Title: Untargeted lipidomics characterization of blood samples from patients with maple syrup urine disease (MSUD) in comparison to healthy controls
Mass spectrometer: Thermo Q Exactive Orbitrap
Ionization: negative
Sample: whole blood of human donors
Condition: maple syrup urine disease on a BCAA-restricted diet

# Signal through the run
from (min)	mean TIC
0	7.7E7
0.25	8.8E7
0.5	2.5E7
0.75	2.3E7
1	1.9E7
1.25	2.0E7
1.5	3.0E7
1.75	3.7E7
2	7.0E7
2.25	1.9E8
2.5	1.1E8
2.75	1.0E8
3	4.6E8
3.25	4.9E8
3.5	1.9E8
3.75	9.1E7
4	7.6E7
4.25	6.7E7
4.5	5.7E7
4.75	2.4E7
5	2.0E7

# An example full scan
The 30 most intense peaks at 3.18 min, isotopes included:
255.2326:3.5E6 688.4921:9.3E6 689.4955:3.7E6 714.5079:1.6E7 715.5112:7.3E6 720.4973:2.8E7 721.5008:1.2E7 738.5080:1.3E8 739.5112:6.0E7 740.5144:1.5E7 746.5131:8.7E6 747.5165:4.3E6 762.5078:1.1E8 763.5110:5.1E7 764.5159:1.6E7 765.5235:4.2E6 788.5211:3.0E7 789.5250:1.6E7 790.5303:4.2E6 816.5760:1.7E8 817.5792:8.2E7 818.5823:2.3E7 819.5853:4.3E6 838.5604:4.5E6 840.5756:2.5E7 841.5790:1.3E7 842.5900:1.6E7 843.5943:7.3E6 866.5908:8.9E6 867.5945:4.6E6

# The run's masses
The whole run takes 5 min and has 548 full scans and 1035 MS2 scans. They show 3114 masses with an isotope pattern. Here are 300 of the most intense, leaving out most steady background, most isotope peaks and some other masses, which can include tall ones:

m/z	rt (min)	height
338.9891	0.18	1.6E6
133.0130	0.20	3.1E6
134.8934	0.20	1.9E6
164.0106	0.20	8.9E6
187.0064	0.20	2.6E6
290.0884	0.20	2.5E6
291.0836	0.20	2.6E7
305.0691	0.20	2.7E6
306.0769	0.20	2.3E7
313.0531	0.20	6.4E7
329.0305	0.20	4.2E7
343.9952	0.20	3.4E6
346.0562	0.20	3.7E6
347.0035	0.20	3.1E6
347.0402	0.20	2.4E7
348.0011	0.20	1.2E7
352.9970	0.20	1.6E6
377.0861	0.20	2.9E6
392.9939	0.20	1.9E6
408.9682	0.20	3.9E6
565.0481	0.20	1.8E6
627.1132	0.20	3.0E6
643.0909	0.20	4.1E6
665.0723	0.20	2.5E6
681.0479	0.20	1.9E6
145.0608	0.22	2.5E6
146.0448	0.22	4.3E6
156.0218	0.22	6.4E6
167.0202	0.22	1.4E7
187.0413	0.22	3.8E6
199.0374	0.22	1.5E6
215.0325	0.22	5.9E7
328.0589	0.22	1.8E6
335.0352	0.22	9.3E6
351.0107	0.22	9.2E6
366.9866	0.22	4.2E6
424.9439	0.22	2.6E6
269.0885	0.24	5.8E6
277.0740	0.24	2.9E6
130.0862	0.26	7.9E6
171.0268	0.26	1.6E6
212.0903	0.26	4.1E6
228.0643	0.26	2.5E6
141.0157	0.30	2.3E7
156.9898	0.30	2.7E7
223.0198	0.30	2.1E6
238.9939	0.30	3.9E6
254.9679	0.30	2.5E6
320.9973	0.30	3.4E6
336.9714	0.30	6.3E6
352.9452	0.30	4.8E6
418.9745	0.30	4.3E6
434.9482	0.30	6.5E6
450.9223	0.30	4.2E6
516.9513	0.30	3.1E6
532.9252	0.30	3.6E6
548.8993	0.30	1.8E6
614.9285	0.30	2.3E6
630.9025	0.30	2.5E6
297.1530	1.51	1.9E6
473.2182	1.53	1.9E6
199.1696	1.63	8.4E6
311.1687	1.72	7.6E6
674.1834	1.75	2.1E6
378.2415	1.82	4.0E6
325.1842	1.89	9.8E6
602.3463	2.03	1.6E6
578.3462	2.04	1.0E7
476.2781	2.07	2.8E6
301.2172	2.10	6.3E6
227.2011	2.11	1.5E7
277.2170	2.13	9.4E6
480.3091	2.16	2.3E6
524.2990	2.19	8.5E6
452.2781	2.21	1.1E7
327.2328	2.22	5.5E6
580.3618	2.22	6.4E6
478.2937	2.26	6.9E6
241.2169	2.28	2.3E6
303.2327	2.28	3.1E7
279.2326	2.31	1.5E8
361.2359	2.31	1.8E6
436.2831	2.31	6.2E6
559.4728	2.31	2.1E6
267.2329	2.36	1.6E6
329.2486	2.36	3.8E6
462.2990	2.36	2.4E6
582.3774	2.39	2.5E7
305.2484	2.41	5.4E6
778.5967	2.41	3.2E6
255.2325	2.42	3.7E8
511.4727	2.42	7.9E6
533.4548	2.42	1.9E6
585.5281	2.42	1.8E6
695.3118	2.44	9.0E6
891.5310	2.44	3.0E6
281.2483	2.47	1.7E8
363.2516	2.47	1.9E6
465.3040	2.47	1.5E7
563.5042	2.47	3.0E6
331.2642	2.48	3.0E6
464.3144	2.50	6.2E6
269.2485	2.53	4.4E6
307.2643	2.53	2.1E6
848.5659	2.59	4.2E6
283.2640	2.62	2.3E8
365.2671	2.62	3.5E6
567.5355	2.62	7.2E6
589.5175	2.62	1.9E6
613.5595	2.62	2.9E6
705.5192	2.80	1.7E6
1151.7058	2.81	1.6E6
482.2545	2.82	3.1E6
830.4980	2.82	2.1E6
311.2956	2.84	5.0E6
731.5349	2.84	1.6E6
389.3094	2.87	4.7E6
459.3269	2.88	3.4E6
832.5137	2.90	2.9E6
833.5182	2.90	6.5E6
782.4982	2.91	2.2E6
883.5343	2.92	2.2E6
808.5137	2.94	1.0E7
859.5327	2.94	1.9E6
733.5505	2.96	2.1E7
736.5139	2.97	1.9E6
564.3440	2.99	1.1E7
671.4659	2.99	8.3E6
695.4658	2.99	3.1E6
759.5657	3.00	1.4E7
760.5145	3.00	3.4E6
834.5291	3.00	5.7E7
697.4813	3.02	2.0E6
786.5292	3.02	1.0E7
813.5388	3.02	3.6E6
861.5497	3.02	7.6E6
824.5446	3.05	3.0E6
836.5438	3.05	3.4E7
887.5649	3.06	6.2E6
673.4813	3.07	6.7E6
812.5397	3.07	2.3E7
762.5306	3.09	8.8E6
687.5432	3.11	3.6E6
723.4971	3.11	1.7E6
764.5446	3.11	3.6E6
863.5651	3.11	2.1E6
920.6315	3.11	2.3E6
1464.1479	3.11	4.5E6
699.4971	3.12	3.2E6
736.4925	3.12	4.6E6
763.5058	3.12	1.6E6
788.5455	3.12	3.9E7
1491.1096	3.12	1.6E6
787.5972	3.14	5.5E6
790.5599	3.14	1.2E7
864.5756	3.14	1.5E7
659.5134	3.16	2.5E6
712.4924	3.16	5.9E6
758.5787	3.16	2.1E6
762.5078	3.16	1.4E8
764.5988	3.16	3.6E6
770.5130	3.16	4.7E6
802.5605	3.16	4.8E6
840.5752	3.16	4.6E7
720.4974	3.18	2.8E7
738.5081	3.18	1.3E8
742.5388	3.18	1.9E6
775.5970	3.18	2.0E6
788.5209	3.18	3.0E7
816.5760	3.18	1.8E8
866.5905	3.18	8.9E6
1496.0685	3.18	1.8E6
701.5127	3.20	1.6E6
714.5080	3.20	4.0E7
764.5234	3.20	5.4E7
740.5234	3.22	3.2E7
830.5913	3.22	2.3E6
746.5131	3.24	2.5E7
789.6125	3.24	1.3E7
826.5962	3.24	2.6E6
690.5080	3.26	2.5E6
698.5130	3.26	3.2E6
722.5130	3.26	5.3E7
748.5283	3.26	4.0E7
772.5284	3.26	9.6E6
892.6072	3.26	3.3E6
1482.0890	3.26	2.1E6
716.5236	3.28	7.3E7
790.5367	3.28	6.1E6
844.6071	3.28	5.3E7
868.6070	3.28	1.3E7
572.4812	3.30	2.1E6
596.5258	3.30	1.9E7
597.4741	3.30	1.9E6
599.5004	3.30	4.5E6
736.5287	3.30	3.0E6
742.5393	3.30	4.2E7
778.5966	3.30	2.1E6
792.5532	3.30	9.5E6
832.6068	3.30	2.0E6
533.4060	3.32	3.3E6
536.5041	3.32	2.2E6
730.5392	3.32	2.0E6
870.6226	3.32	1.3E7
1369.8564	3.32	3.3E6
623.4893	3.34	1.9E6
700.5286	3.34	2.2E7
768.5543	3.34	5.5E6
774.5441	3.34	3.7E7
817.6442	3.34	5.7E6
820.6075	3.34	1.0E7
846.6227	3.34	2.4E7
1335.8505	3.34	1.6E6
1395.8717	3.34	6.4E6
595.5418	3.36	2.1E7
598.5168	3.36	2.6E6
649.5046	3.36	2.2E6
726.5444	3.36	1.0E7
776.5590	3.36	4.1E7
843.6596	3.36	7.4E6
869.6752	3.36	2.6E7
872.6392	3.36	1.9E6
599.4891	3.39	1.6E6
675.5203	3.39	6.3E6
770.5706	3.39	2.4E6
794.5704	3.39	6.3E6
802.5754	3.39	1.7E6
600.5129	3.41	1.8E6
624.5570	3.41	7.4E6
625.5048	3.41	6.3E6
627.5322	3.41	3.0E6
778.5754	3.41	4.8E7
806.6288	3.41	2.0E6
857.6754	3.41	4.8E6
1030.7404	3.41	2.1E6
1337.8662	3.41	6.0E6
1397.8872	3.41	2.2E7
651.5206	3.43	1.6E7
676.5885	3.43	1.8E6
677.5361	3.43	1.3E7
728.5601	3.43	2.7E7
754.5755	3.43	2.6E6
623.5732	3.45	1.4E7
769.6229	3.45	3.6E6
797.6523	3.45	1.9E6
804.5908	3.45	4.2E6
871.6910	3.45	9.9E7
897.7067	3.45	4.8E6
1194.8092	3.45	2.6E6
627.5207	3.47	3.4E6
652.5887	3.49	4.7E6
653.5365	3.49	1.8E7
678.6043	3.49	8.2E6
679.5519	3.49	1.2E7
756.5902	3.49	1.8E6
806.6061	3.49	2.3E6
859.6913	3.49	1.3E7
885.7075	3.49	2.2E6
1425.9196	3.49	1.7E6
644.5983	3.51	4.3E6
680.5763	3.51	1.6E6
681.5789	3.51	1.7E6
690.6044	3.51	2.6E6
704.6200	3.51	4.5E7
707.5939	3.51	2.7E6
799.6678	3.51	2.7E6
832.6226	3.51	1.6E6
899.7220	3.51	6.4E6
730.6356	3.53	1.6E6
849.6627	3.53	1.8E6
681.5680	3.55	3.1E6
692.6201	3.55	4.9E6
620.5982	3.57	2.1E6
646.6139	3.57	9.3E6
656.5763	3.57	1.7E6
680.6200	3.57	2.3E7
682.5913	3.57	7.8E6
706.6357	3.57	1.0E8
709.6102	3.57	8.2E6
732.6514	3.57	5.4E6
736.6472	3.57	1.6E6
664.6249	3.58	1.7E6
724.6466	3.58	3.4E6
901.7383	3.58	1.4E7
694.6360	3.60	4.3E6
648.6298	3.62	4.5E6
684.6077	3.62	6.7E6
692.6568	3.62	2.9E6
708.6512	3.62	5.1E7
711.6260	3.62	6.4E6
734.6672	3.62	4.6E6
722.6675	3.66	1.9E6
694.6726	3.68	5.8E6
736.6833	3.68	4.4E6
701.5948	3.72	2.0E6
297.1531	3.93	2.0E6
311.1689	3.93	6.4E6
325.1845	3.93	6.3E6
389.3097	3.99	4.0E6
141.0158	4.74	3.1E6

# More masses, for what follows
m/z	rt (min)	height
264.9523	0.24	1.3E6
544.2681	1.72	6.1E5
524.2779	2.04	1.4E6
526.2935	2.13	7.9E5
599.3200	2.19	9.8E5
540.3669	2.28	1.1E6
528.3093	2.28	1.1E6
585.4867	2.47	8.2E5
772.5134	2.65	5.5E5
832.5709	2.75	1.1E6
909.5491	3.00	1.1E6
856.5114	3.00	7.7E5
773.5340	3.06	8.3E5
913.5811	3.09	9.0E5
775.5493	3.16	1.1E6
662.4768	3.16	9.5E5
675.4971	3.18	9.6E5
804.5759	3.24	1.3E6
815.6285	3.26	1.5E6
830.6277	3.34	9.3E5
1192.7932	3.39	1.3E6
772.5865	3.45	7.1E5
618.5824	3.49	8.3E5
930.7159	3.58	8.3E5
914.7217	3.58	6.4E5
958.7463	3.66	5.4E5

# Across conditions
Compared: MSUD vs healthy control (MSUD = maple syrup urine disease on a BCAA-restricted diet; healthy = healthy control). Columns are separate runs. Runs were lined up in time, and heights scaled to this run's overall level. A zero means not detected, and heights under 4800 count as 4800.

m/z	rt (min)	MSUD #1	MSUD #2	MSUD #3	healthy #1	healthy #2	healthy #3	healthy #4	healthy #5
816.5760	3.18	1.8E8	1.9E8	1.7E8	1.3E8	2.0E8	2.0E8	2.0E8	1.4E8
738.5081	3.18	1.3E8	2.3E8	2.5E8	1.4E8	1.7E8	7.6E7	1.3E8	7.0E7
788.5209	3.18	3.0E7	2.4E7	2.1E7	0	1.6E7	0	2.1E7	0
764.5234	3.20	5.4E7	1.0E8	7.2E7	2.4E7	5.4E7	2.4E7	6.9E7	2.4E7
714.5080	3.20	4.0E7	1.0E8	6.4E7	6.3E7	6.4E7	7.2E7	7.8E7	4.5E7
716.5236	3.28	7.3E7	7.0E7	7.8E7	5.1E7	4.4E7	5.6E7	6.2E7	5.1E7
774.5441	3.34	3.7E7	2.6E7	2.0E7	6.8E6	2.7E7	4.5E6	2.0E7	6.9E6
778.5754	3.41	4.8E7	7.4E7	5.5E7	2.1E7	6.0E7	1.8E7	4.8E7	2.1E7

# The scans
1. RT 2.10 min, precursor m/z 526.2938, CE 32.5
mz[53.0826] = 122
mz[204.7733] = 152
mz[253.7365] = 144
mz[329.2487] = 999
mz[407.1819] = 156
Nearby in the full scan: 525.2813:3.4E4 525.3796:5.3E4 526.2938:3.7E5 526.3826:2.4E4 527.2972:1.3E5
Likely the lipid LPE 22:5 (C27H46NO7P, [M-H]-). Estimated probability 0.78.

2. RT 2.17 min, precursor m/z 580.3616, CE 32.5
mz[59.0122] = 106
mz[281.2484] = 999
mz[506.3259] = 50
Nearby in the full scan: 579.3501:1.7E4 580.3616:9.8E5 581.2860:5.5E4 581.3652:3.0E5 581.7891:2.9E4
A weak lead: LPC 18:1, C26H52NO7P, [M+CH3COO]-. Estimated probability 0.51.
Assigned peaks: 281.2484: C18H33O2-

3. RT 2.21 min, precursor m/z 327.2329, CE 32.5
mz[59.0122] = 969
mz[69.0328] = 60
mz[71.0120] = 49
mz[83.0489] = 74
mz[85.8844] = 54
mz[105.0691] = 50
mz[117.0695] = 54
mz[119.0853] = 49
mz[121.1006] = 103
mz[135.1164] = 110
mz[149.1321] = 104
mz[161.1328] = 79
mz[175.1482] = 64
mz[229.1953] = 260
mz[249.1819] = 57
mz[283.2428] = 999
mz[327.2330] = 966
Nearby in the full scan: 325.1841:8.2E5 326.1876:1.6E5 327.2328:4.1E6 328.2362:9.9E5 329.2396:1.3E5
A weak lead: FA 22:6, C22H32O2, [M-H]-.

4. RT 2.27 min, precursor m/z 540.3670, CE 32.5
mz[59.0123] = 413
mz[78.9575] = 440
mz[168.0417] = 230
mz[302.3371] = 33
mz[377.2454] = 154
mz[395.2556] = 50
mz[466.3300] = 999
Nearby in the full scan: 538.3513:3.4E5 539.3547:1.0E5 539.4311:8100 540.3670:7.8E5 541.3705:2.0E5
A weak lead: PC O-16:0, C24H52NO6P, [M+CH3COO]-. Estimated probability 0.61.
Assigned peaks: 466.3300: C23H49NO6P- (loss of C3H6O2); 395.2556: C19H40O6P-; 377.2454: C19H38O5P-; 168.0417: C4H11NO4P-

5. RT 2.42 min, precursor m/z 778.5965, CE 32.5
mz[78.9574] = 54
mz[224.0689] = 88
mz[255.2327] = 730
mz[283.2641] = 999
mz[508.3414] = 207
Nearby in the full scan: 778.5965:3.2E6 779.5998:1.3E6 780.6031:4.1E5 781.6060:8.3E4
A weak lead: PC O-33:0, C41H84NO7P, [M+HCOO]-. Estimated probability 0.67.
Assigned peaks: 283.2641: C18H35O2-; 255.2327: C16H31O2-; 224.0689: C7H15NO5P-

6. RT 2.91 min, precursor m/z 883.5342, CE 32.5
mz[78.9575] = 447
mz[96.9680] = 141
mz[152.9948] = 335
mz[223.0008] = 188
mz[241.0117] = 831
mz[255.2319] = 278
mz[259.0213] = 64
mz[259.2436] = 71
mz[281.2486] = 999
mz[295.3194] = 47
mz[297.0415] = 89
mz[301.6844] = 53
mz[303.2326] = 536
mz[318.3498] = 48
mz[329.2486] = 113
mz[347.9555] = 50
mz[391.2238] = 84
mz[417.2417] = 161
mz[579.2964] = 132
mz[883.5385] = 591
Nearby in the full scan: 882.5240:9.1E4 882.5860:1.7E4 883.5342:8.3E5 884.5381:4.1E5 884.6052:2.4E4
[M-H]- of PI 18:1_20:4, C47H81O13P (rule-based lipid annotation). Double-bond positions are not determined.
Assigned peaks: 883.5385: C47H80O13P- (precursor); 417.2417: C28H33O3-; 391.2238: C19H36O6P-; 329.2486: C22H33O2-; 303.2326: C20H31O2-; 281.2486: C18H33O2-; 259.0213: C6H12O9P-; 255.2319: C16H31O2-; 241.0117: C6H10O8P-; 223.0008: C6H8O7P-; 152.9948: C3H6O5P-

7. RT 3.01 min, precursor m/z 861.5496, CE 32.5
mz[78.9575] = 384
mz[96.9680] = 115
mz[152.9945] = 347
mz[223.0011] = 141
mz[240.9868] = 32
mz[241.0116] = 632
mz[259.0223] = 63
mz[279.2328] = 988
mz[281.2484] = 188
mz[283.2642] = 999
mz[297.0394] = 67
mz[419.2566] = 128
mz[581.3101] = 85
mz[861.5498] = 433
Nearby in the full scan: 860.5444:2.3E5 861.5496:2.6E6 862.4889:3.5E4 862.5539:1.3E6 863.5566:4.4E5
Lipid: PI 18:0_18:2 (C45H83O13P, [M-H]-). Double-bond positions are not determined.
Assigned peaks: 861.5498: C45H82O13P- (precursor); 419.2566: C21H40O6P-; 297.0394: C16H9O6-; 283.2642: C18H35O2-; 281.2484: C18H33O2-; 279.2328: C18H31O2-; 259.0223: C6H12O9P-; 241.0116: C6H10O8P-; 223.0011: C6H8O7P-; 152.9945: C3H6O5P-

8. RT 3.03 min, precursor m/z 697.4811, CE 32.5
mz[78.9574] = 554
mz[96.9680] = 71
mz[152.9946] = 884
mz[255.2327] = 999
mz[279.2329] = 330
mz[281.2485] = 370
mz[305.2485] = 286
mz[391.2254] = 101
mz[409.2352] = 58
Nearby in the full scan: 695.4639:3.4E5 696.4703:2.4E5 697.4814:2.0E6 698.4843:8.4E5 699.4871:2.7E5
Fragments are those of a phosphatidic acid. Mass fits PA 36:3, C39H71O8P, as [M-H]-.
Assigned peaks: 409.2352: C19H38O7P-; 391.2254: C19H36O6P-; 305.2485: C20H33O2-; 281.2485: C18H33O2-; 279.2329: C18H31O2-; 255.2327: C16H31O2-; 152.9946: C3H6O5P-

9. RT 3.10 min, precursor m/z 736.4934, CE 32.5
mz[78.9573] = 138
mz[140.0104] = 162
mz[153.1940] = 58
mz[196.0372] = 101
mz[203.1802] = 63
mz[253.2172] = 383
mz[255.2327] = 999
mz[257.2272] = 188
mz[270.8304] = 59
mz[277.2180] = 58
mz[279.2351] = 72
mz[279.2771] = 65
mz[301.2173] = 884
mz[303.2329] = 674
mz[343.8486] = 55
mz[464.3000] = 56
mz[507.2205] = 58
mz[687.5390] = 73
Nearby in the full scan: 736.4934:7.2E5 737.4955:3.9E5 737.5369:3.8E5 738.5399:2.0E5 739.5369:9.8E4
[M-H]- of PE 36:5, C41H72NO8P (rule-based lipid annotation). Sum composition; the individual chains are not resolved.
Assigned peaks: 303.2329: C20H31O2-; 301.2173: C20H29O2-; 257.2272: C19H29-; 255.2327: C16H31O2-; 253.2172: C16H29O2-; 203.1802: C15H23-; 196.0372: C5H11NO5P-; 140.0104: C2H7NO4P-

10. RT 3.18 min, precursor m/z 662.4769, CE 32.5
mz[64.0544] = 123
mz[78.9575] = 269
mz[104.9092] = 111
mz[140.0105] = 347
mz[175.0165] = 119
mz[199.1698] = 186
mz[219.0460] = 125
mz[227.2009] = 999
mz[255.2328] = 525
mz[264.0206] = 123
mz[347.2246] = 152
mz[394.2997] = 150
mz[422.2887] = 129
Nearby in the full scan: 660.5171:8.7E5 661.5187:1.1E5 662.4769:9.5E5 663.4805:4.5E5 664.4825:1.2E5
Fragments are those of a phosphatidylethanolamine. Mass fits PE 14:0_16:0, C35H70NO8P, as [M-H]-.
Assigned peaks: 347.2246: C24H29NO-•; 255.2328: C16H31O2-; 227.2009: C14H27O2-; 199.1698: C12H23O2-; 175.0165: C6H8O4P-; 140.0105: C2H7NO4P-

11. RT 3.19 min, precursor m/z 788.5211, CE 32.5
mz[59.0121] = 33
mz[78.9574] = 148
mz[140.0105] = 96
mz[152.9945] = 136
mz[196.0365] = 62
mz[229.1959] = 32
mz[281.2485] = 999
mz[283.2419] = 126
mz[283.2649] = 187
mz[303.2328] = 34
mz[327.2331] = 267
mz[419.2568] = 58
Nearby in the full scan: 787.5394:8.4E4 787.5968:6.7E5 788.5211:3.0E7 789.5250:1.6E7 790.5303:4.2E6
The fragments point to phosphatidylethanolamine: PE 18:1_22:6, C45H76NO8P, [M-H]-. Chain lengths come from the fragments; sn-positions and double-bond positions are open.
Assigned peaks: 283.2419: C21H31-; 281.2485: C18H33O2-; 196.0365: C5H11NO5P-; 152.9945: C3H6O5P-; 140.0105: C2H7NO4P-

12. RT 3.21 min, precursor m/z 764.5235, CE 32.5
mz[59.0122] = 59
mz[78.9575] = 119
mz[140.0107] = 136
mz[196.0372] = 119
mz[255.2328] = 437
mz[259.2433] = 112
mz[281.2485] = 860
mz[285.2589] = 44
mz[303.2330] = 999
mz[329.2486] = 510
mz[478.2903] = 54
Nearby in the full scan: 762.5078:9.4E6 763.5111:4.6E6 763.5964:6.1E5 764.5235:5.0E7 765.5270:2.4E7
Fragments are those of a phosphatidylethanolamine. Mass fits PE 38:5, C43H76NO8P, as [M-H]-. Only the total of carbons and double bonds is known.
Assigned peaks: 329.2486: C22H33O2-; 303.2330: C20H31O2-; 285.2589: C21H33-; 281.2485: C18H33O2-; 259.2433: C19H31-; 255.2328: C16H31O2-; 196.0372: C5H11NO5P-; 140.0107: C2H7NO4P-

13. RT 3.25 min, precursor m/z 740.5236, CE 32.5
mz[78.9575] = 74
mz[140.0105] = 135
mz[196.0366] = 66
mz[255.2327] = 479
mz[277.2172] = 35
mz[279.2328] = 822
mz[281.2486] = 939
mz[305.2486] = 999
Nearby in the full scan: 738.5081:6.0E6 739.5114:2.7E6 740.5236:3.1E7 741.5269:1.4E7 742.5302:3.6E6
Lipid: PE 36:3 (C41H76NO8P, [M-H]-). Only the total of carbons and double bonds is known.
Assigned peaks: 305.2486: C20H33O2-; 281.2486: C18H33O2-; 279.2328: C18H31O2-; 255.2327: C16H31O2-; 196.0366: C5H11NO5P-; 140.0105: C2H7NO4P-

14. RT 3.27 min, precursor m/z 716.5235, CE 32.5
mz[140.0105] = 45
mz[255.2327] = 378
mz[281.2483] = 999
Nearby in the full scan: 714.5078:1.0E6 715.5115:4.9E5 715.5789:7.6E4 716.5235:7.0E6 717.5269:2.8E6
phosphatidylethanolamine; PE 16:0_18:1; C39H76NO8P; [M-H]-.
Assigned peaks: 281.2483: C18H33O2-; 255.2327: C16H31O2-; 140.0105: C2H7NO4P-

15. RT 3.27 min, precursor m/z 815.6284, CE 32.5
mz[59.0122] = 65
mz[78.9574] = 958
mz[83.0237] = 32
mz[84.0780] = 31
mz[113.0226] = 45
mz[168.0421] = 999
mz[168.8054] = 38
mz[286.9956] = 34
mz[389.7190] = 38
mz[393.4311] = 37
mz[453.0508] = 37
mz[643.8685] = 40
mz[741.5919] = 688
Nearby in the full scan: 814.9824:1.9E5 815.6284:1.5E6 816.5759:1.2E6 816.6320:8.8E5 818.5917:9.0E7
[M+CH3COO]- of SM 38:2;O2, C43H85N2O6P.

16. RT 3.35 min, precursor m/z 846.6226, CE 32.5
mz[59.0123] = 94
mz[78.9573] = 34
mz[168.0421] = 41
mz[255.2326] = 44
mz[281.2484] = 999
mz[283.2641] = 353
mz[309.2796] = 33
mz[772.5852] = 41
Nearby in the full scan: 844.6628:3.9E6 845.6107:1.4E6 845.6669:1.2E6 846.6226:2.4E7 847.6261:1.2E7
[M+CH3COO]- of PC 18:0_18:1, C44H86NO8P (rule-based lipid annotation). Chain lengths come from the fragments; sn-positions and double-bond positions are open.
Assigned peaks: 772.5852: C43H83NO8P- (loss of C3H6O2); 283.2641: C18H35O2-; 281.2484: C18H33O2-; 255.2326: C16H31O2-; 168.0421: C4H11NO4P-

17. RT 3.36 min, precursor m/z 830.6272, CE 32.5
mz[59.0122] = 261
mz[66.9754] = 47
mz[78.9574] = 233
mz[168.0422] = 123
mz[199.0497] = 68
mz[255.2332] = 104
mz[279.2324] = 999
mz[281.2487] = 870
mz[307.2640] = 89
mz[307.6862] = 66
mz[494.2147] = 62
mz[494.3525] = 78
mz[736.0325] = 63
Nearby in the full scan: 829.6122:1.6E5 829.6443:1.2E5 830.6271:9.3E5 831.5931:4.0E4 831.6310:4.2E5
A weak lead: PC O-36:2, C44H86NO7P, [M+CH3COO]-. Estimated probability 0.54.
Assigned peaks: 307.2640: C20H35O2-; 281.2487: C18H33O2-; 279.2324: C18H31O2-; 255.2332: C16H31O2-; 168.0422: C4H11NO4P-

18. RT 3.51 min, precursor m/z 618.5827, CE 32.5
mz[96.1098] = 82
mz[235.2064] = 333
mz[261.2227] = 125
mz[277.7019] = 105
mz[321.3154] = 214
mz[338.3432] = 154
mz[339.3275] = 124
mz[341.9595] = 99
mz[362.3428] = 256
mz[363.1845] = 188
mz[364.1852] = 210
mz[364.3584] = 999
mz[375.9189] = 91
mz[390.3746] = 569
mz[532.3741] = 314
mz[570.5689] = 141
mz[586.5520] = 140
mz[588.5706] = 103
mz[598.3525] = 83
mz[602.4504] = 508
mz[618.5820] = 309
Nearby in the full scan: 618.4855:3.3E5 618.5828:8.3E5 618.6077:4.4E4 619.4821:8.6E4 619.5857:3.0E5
A weak lead: Cer 40:2;O2, C40H77NO3, [M-H]-.

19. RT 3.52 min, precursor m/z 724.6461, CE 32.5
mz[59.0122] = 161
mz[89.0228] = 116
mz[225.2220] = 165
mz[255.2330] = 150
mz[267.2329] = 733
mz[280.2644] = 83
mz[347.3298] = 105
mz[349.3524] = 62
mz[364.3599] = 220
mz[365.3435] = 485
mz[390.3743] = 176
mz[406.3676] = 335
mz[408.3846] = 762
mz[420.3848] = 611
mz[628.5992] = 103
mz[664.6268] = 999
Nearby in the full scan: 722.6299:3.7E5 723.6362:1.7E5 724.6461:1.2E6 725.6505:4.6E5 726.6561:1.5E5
Lipid Cer 42:1;O3 (C42H83NO4, [M+CH3COO]-), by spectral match. Compound class: ceramide.
Assigned peaks: 408.3846: C26H50NO2-; 406.3676: C26H48NO2-; 280.2644: C18H34NO-; 267.2329: C17H31O2-; 255.2330: C16H31O2-; 225.2220: C15H29O-

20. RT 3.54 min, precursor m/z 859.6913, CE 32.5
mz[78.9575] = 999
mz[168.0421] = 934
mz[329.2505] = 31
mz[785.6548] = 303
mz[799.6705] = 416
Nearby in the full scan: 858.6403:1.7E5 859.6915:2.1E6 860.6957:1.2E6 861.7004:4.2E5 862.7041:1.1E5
Lipid: SM 42:1;O2 (C47H95N2O6P, [M+HCOO]-).
Assigned peaks: 168.0421: C4H11NO4P-

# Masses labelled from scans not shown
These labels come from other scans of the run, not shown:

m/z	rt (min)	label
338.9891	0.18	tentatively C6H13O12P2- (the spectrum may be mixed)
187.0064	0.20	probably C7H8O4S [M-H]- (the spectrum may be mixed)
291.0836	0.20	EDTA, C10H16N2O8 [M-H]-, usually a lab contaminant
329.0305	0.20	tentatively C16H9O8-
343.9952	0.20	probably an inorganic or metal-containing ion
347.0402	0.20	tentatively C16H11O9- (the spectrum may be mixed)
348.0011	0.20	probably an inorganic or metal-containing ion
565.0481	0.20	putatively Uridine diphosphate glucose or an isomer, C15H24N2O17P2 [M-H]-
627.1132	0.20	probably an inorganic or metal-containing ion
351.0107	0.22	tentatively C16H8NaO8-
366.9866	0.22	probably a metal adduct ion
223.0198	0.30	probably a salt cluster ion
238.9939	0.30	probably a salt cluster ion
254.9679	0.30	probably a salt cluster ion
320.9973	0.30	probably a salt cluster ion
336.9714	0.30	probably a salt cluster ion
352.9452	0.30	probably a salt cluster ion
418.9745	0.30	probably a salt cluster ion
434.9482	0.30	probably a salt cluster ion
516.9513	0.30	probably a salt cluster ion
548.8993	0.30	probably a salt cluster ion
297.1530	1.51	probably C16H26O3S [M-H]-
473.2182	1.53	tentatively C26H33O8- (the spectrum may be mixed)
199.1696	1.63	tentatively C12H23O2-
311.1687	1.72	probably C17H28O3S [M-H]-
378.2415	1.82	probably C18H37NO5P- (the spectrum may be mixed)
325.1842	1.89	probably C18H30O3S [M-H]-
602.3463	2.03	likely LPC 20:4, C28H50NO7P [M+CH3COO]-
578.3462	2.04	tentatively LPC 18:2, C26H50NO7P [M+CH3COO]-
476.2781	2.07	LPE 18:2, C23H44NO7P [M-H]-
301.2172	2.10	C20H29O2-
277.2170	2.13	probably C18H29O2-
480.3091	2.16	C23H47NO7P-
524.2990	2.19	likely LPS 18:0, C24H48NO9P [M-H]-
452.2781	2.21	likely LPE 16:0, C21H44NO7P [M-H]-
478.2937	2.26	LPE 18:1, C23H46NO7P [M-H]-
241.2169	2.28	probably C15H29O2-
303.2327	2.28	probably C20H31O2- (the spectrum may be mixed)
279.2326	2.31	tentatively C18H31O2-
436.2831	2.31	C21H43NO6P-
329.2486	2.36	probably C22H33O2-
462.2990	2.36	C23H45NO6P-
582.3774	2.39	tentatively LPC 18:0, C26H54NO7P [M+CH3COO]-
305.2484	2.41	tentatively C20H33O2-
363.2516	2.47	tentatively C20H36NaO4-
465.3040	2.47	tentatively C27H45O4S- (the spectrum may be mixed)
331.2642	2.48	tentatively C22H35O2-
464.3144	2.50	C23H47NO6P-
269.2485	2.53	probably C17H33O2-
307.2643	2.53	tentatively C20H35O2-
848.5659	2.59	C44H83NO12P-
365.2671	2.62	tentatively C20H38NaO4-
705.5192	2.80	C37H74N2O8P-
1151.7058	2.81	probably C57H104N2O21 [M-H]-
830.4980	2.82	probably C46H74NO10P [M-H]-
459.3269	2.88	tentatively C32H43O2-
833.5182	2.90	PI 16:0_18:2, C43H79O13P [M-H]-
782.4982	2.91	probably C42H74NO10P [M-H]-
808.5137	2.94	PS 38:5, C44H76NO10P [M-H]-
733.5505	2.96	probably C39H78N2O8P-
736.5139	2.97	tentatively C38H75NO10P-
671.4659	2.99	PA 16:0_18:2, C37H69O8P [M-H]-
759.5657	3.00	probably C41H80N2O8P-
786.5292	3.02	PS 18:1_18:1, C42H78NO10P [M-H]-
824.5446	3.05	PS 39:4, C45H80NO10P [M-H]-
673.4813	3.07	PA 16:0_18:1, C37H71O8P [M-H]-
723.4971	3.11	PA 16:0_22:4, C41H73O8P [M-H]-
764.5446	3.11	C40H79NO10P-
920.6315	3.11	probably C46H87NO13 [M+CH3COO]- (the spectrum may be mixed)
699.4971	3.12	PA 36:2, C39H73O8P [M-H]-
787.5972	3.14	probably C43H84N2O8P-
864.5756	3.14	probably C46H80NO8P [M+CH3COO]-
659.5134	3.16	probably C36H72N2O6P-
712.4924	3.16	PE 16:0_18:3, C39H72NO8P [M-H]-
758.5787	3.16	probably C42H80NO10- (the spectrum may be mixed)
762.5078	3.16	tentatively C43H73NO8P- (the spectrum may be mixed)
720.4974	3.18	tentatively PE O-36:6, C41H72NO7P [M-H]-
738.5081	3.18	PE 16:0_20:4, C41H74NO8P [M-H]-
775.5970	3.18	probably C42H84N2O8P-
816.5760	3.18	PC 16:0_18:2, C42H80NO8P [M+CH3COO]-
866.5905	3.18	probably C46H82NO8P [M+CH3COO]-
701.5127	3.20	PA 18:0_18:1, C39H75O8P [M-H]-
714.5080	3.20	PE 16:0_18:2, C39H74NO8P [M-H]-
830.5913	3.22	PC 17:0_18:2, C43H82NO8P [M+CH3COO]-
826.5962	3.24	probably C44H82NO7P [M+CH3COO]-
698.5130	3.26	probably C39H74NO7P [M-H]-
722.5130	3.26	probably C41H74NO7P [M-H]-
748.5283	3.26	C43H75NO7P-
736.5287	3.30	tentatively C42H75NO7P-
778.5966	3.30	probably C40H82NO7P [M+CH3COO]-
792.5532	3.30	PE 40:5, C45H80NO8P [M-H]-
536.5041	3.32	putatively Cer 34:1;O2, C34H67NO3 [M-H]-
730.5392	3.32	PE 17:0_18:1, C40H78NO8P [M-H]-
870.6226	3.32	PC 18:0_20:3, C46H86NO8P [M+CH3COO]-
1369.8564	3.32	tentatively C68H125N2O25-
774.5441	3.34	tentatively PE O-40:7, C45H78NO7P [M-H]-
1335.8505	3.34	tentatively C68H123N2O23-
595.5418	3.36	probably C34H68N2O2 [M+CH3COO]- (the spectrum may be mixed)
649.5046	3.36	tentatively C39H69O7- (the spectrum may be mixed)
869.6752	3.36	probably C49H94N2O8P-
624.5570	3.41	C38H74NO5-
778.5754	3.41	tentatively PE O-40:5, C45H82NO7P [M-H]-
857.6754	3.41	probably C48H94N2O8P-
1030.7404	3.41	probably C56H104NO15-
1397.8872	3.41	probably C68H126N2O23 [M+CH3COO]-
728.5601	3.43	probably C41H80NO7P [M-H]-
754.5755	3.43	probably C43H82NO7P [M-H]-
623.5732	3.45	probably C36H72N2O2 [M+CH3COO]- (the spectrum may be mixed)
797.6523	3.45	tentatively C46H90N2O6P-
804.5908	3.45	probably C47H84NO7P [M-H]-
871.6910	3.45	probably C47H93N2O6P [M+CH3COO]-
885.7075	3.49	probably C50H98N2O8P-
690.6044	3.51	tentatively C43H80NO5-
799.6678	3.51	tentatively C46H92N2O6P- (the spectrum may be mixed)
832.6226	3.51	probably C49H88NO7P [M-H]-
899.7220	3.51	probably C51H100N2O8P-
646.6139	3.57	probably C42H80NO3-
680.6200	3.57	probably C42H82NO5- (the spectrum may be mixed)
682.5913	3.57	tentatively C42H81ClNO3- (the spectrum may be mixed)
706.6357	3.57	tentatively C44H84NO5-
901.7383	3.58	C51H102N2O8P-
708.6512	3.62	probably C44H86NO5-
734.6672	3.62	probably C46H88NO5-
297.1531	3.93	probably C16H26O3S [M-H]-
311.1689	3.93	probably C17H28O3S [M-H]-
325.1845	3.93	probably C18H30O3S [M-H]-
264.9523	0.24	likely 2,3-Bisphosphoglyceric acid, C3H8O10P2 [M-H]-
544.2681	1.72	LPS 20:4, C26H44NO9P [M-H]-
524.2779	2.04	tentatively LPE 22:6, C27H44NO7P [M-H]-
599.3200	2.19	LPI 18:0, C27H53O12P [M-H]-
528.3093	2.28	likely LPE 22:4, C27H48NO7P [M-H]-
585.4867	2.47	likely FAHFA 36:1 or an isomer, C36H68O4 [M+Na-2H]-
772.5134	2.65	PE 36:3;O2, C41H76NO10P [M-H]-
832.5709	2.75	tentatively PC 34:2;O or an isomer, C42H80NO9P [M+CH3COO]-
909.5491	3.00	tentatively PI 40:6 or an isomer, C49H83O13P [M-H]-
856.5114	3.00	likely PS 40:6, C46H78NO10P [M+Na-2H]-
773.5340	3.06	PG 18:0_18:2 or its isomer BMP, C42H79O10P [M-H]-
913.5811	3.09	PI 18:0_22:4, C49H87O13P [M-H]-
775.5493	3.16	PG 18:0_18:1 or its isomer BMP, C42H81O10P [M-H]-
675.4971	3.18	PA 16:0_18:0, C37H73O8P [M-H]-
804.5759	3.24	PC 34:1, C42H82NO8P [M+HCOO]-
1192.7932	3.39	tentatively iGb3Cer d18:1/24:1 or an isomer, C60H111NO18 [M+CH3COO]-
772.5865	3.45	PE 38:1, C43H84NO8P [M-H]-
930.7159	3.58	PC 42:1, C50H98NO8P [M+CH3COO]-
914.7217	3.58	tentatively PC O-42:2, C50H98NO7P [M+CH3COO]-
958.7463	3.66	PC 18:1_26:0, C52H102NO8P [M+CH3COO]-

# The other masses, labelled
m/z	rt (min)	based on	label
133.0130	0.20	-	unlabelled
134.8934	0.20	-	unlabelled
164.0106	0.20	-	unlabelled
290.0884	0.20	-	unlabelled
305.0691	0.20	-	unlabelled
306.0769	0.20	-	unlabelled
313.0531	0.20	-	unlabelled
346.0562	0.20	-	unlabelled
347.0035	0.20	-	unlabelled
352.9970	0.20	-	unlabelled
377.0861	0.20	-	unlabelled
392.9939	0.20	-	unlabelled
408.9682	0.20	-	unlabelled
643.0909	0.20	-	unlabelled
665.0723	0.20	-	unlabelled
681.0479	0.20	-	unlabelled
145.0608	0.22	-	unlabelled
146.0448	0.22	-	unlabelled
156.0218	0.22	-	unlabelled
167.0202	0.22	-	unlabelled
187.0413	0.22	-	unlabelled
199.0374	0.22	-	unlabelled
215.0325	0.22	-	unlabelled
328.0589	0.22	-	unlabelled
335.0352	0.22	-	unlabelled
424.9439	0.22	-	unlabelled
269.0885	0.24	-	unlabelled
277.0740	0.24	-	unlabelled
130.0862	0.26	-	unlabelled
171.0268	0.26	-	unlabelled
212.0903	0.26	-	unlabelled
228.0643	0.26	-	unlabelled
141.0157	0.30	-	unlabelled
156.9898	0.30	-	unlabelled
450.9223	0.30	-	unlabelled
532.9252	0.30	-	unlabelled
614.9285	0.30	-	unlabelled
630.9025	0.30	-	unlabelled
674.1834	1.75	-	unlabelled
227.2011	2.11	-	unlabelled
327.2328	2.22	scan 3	tentatively FA 22:6, C22H32O2 [M-H]-
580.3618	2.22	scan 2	tentatively LPC 18:1, C26H52NO7P [M+CH3COO]-
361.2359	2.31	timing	probably [M-H+CH3COONa]- of the molecule that gives 279.2326 (tentatively C18H32O2)
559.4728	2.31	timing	probably [2M-H]- of the molecule that gives 279.2326 (tentatively C18H32O2)
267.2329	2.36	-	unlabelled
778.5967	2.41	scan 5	tentatively PC O-33:0, C41H84NO7P [M+HCOO]-
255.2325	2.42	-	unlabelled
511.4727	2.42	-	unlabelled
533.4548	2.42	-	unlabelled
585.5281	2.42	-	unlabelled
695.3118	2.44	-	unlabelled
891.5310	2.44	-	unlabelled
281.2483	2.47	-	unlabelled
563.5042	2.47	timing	probably [M-H]- of the molecule that gives 585.4867 (likely FAHFA 36:1 or an isomer)
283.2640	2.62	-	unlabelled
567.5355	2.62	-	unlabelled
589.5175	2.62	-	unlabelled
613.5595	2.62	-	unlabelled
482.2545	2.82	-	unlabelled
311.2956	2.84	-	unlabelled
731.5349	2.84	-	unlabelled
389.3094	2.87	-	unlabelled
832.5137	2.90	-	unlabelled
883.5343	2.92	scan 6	PI 18:1_20:4, C47H81O13P [M-H]-
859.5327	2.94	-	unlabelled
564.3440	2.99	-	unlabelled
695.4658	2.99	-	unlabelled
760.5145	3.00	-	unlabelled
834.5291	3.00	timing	probably [M-H]- of the molecule that gives 856.5114 (likely PS 40:6)
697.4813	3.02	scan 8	PA 36:3, C39H71O8P [M-H]-
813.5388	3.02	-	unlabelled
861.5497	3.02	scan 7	PI 18:0_18:2, C45H83O13P [M-H]-
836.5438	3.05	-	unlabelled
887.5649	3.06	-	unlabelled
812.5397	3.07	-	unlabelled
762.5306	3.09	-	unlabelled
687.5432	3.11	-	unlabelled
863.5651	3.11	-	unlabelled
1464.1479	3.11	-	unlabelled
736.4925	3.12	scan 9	PE 36:5, C41H72NO8P [M-H]-
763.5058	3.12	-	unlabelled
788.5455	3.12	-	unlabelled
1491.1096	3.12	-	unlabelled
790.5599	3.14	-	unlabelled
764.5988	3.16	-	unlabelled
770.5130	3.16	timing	probably [M-H-H2O]- of the molecule that gives 788.5209 (PE 18:1_22:6)
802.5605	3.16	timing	probably [M+HCOO]- of the molecule that gives 816.5760 (PC 16:0_18:2)
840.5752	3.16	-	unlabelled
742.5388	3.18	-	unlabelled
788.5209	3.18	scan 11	PE 18:1_22:6, C45H76NO8P [M-H]-
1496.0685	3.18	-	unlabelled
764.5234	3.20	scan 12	PE 38:5, C43H76NO8P [M-H]-
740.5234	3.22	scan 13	PE 36:3, C41H76NO8P [M-H]-
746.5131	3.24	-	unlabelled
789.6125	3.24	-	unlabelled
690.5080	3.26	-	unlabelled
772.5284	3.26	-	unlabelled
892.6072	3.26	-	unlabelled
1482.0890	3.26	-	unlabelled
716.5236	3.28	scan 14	PE 16:0_18:1, C39H76NO8P [M-H]-
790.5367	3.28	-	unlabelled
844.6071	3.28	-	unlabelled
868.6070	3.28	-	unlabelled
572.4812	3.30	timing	probably [M+Cl]- of the molecule that gives 536.5041 (putatively Cer 34:1;O2)
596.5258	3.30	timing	probably [M+CH3COO]- of the molecule that gives 536.5041 (putatively Cer 34:1;O2)
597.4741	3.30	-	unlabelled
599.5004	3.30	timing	probably [M+NO3]- of the molecule that gives 536.5041 (putatively Cer 34:1;O2)
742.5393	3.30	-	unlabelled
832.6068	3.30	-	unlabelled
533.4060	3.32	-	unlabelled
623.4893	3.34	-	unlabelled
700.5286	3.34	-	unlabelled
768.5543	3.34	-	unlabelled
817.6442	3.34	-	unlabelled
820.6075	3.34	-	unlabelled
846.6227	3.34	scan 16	PC 18:0_18:1, C44H86NO8P [M+CH3COO]-
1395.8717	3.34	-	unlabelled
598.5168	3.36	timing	probably [M+NO3]- of the molecule that gives 595.5418 (C34H68N2O2)
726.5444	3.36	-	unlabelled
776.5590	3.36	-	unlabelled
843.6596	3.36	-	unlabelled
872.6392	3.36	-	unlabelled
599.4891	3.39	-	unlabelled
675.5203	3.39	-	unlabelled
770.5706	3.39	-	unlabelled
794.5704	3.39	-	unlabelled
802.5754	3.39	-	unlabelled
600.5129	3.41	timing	probably [M+Cl]- of the molecule that gives 624.5570 (C36H71NO3)
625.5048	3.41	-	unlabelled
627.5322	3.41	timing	probably [M+NO3]- of the molecule that gives 624.5570 (C36H71NO3)
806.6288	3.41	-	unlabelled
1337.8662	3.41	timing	probably [M-H]- of the molecule that gives 1397.8872 (C68H126N2O23)
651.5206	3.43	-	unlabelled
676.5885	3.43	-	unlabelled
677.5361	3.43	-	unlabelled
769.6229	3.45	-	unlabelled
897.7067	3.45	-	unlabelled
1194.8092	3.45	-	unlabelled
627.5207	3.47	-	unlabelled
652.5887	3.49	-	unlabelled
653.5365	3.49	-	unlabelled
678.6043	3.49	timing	probably [M+CH3COO]- of the molecule that gives 618.5824 (tentatively Cer 40:2;O2)
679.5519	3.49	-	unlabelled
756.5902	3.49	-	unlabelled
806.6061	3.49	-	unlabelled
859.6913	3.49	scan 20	SM 42:1;O2, C47H95N2O6P [M+HCOO]-
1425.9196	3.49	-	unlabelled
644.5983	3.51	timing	probably [M-H]- of the molecule that gives 690.6044 (tentatively C42H79NO3)
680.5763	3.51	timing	probably [M+Cl]- of the molecule that gives 690.6044 (tentatively C42H79NO3)
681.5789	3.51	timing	probably [M+NO3]- of the molecule that gives 618.5824 (tentatively Cer 40:2;O2)
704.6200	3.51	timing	probably [M+CH3COO]- of the molecule that gives 690.6044 (tentatively C42H79NO3)
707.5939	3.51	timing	probably [M+NO3]- of the molecule that gives 690.6044 (tentatively C42H79NO3)
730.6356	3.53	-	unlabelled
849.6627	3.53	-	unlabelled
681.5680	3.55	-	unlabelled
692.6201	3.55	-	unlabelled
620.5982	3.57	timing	probably [M-H]- of the molecule that gives 680.6200 (C40H79NO3)
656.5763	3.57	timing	probably [M+Cl]- of the molecule that gives 680.6200 (C40H79NO3)
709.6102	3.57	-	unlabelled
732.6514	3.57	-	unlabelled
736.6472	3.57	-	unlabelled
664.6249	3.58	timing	probably [M-H]- of the molecule that gives 724.6466 (putatively Cer 42:1;O3)
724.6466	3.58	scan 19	putatively Cer 42:1;O3, C42H83NO4 [M+CH3COO]-
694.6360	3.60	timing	probably [M+HCOO]- of the molecule that gives 708.6512 (C42H83NO3)
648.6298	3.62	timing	probably [M-H]- of the molecule that gives 708.6512 (C42H83NO3)
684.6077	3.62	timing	probably [M+Cl]- of the molecule that gives 708.6512 (C42H83NO3)
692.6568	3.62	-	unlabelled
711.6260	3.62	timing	probably [M+NO3]- of the molecule that gives 708.6512 (C42H83NO3)
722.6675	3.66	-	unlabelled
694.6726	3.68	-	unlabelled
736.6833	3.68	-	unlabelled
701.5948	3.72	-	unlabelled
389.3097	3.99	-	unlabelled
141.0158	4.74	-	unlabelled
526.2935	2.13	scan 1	likely LPE 22:5, C27H46NO7P [M-H]-
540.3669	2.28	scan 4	tentatively PC O-16:0, C24H52NO6P [M+CH3COO]-
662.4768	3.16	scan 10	PE 14:0_16:0, C35H70NO8P [M-H]-
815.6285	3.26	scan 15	likely SM 38:2;O2, C43H85N2O6P [M+CH3COO]-
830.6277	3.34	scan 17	tentatively PC O-36:2, C44H86NO7P [M+CH3COO]-
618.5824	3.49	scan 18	tentatively Cer 40:2;O2, C40H77NO3 [M-H]-

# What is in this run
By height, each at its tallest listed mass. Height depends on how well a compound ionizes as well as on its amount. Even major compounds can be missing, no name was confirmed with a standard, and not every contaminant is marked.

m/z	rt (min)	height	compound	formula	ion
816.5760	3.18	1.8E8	PC 16:0_18:2	C42H80NO8P	[M+CH3COO]-
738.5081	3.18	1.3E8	PE 16:0_20:4	C41H74NO8P	[M-H]-
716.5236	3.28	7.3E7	PE 16:0_18:1	C39H76NO8P	[M-H]-
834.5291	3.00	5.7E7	likely PS 40:6	C46H78NO10P	probably [M-H]-
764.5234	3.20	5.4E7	PE 38:5	C43H76NO8P	[M-H]-
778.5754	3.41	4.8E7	tentatively PE O-40:5	C45H82NO7P	[M-H]-
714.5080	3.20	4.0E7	PE 16:0_18:2	C39H74NO8P	[M-H]-
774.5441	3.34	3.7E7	tentatively PE O-40:7	C45H78NO7P	[M-H]-
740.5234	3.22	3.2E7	PE 36:3	C41H76NO8P	[M-H]-
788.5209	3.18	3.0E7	PE 18:1_22:6	C45H76NO8P	[M-H]-
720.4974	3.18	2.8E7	tentatively PE O-36:6	C41H72NO7P	[M-H]-
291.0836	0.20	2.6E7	EDTA, usually a lab contaminant	C10H16N2O8	[M-H]-
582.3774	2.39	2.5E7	tentatively LPC 18:0	C26H54NO7P	[M+CH3COO]-
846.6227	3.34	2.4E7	PC 18:0_18:1	C44H86NO8P	[M+CH3COO]-
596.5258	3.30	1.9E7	putatively Cer 34:1;O2	C34H67NO3	probably [M+CH3COO]-
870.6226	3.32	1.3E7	PC 18:0_20:3	C46H86NO8P	[M+CH3COO]-
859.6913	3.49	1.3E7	SM 42:1;O2	C47H95N2O6P	[M+HCOO]-
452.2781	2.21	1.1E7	likely LPE 16:0	C21H44NO7P	[M-H]-
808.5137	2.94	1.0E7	PS 38:5	C44H76NO10P	[M-H]-
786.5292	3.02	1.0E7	PS 18:1_18:1	C42H78NO10P	[M-H]-
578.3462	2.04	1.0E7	tentatively LPC 18:2	C26H50NO7P	[M+CH3COO]-
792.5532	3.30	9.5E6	PE 40:5	C45H80NO8P	[M-H]-
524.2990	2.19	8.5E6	likely LPS 18:0	C24H48NO9P	[M-H]-
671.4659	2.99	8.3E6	PA 16:0_18:2	C37H69O8P	[M-H]-
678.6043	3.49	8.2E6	tentatively Cer 40:2;O2	C40H77NO3	probably [M+CH3COO]-
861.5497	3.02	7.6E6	PI 18:0_18:2	C45H83O13P	[M-H]-
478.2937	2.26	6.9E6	LPE 18:1	C23H46NO7P	[M-H]-
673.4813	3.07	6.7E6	PA 16:0_18:1	C37H71O8P	[M-H]-
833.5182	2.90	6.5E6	PI 16:0_18:2	C43H79O13P	[M-H]-
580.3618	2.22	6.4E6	tentatively LPC 18:1	C26H52NO7P	[M+CH3COO]-
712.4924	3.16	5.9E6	PE 16:0_18:3	C39H72NO8P	[M-H]-
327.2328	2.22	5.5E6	tentatively FA 22:6	C22H32O2	[M-H]-
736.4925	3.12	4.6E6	PE 36:5	C41H72NO8P	[M-H]-
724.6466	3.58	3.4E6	putatively Cer 42:1;O3	C42H83NO4	[M+CH3COO]-
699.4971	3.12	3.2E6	PA 36:2	C39H73O8P	[M-H]-
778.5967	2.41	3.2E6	tentatively PC O-33:0	C41H84NO7P	[M+HCOO]-
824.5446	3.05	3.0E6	PS 39:4	C45H80NO10P	[M-H]-
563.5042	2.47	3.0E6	likely FAHFA 36:1 or an isomer	C36H68O4	probably [M-H]-
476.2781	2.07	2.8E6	LPE 18:2	C23H44NO7P	[M-H]-
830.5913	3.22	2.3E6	PC 17:0_18:2	C43H82NO8P	[M+CH3COO]-
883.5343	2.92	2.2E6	PI 18:1_20:4	C47H81O13P	[M-H]-
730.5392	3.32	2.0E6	PE 17:0_18:1	C40H78NO8P	[M-H]-
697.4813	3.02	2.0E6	PA 36:3	C39H71O8P	[M-H]-
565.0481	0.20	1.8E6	putatively Uridine diphosphate glucose or an isomer	C15H24N2O17P2	[M-H]-
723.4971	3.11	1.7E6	PA 16:0_22:4	C41H73O8P	[M-H]-
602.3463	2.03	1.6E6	likely LPC 20:4	C28H50NO7P	[M+CH3COO]-
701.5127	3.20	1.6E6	PA 18:0_18:1	C39H75O8P	[M-H]-
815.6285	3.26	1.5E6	likely SM 38:2;O2	C43H85N2O6P	[M+CH3COO]-
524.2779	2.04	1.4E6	tentatively LPE 22:6	C27H44NO7P	[M-H]-
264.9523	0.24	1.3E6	likely 2,3-Bisphosphoglyceric acid	C3H8O10P2	[M-H]-
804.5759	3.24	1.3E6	PC 34:1	C42H82NO8P	[M+HCOO]-
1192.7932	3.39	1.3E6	tentatively iGb3Cer d18:1/24:1 or an isomer	C60H111NO18	[M+CH3COO]-
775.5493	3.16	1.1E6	PG 18:0_18:1 or its isomer BMP	C42H81O10P	[M-H]-
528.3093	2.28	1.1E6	likely LPE 22:4	C27H48NO7P	[M-H]-
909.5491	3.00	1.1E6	tentatively PI 40:6 or an isomer	C49H83O13P	[M-H]-
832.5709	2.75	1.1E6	tentatively PC 34:2;O or an isomer	C42H80NO9P	[M+CH3COO]-
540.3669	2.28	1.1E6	tentatively PC O-16:0	C24H52NO6P	[M+CH3COO]-
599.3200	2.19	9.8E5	LPI 18:0	C27H53O12P	[M-H]-
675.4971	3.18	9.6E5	PA 16:0_18:0	C37H73O8P	[M-H]-
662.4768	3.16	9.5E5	PE 14:0_16:0	C35H70NO8P	[M-H]-
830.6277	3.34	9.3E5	tentatively PC O-36:2	C44H86NO7P	[M+CH3COO]-
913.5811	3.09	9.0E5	PI 18:0_22:4	C49H87O13P	[M-H]-
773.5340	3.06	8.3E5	PG 18:0_18:2 or its isomer BMP	C42H79O10P	[M-H]-
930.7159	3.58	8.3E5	PC 42:1	C50H98NO8P	[M+CH3COO]-
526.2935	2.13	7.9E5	likely LPE 22:5	C27H46NO7P	[M-H]-
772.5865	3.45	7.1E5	PE 38:1	C43H84NO8P	[M-H]-
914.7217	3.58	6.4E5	tentatively PC O-42:2	C50H98NO7P	[M+CH3COO]-
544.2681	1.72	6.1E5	LPS 20:4	C26H44NO9P	[M-H]-
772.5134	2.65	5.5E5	PE 36:3;O2	C41H76NO10P	[M-H]-
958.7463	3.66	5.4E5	PC 18:1_26:0	C52H102NO8P	[M+CH3COO]-

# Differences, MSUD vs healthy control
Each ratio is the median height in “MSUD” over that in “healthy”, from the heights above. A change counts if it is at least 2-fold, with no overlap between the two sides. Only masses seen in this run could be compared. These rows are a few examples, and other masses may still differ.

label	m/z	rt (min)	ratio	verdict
PE 18:1_22:6, C45H76NO8P [M-H]-	788.5209	3.18	over 5000	no clear difference
tentatively PE O-40:7, C45H78NO7P [M-H]-	774.5441	3.34	3.8	no clear difference
PE 38:5, C43H76NO8P [M-H]-	764.5234	3.20	3	no clear difference
tentatively PE O-40:5, C45H82NO7P [M-H]-	778.5754	3.41	2.6	no clear difference
PE 16:0_20:4, C41H74NO8P [M-H]-	738.5081	3.18	1.8	no clear difference
PE 16:0_18:1, C39H76NO8P [M-H]-	716.5236	3.28	1.4	no clear difference
PE 16:0_18:2, C39H74NO8P [M-H]-	714.5080	3.20	1	no clear difference
PC 16:0_18:2, C42H80NO8P [M+CH3COO]-	816.5760	3.18	0.9	no clear difference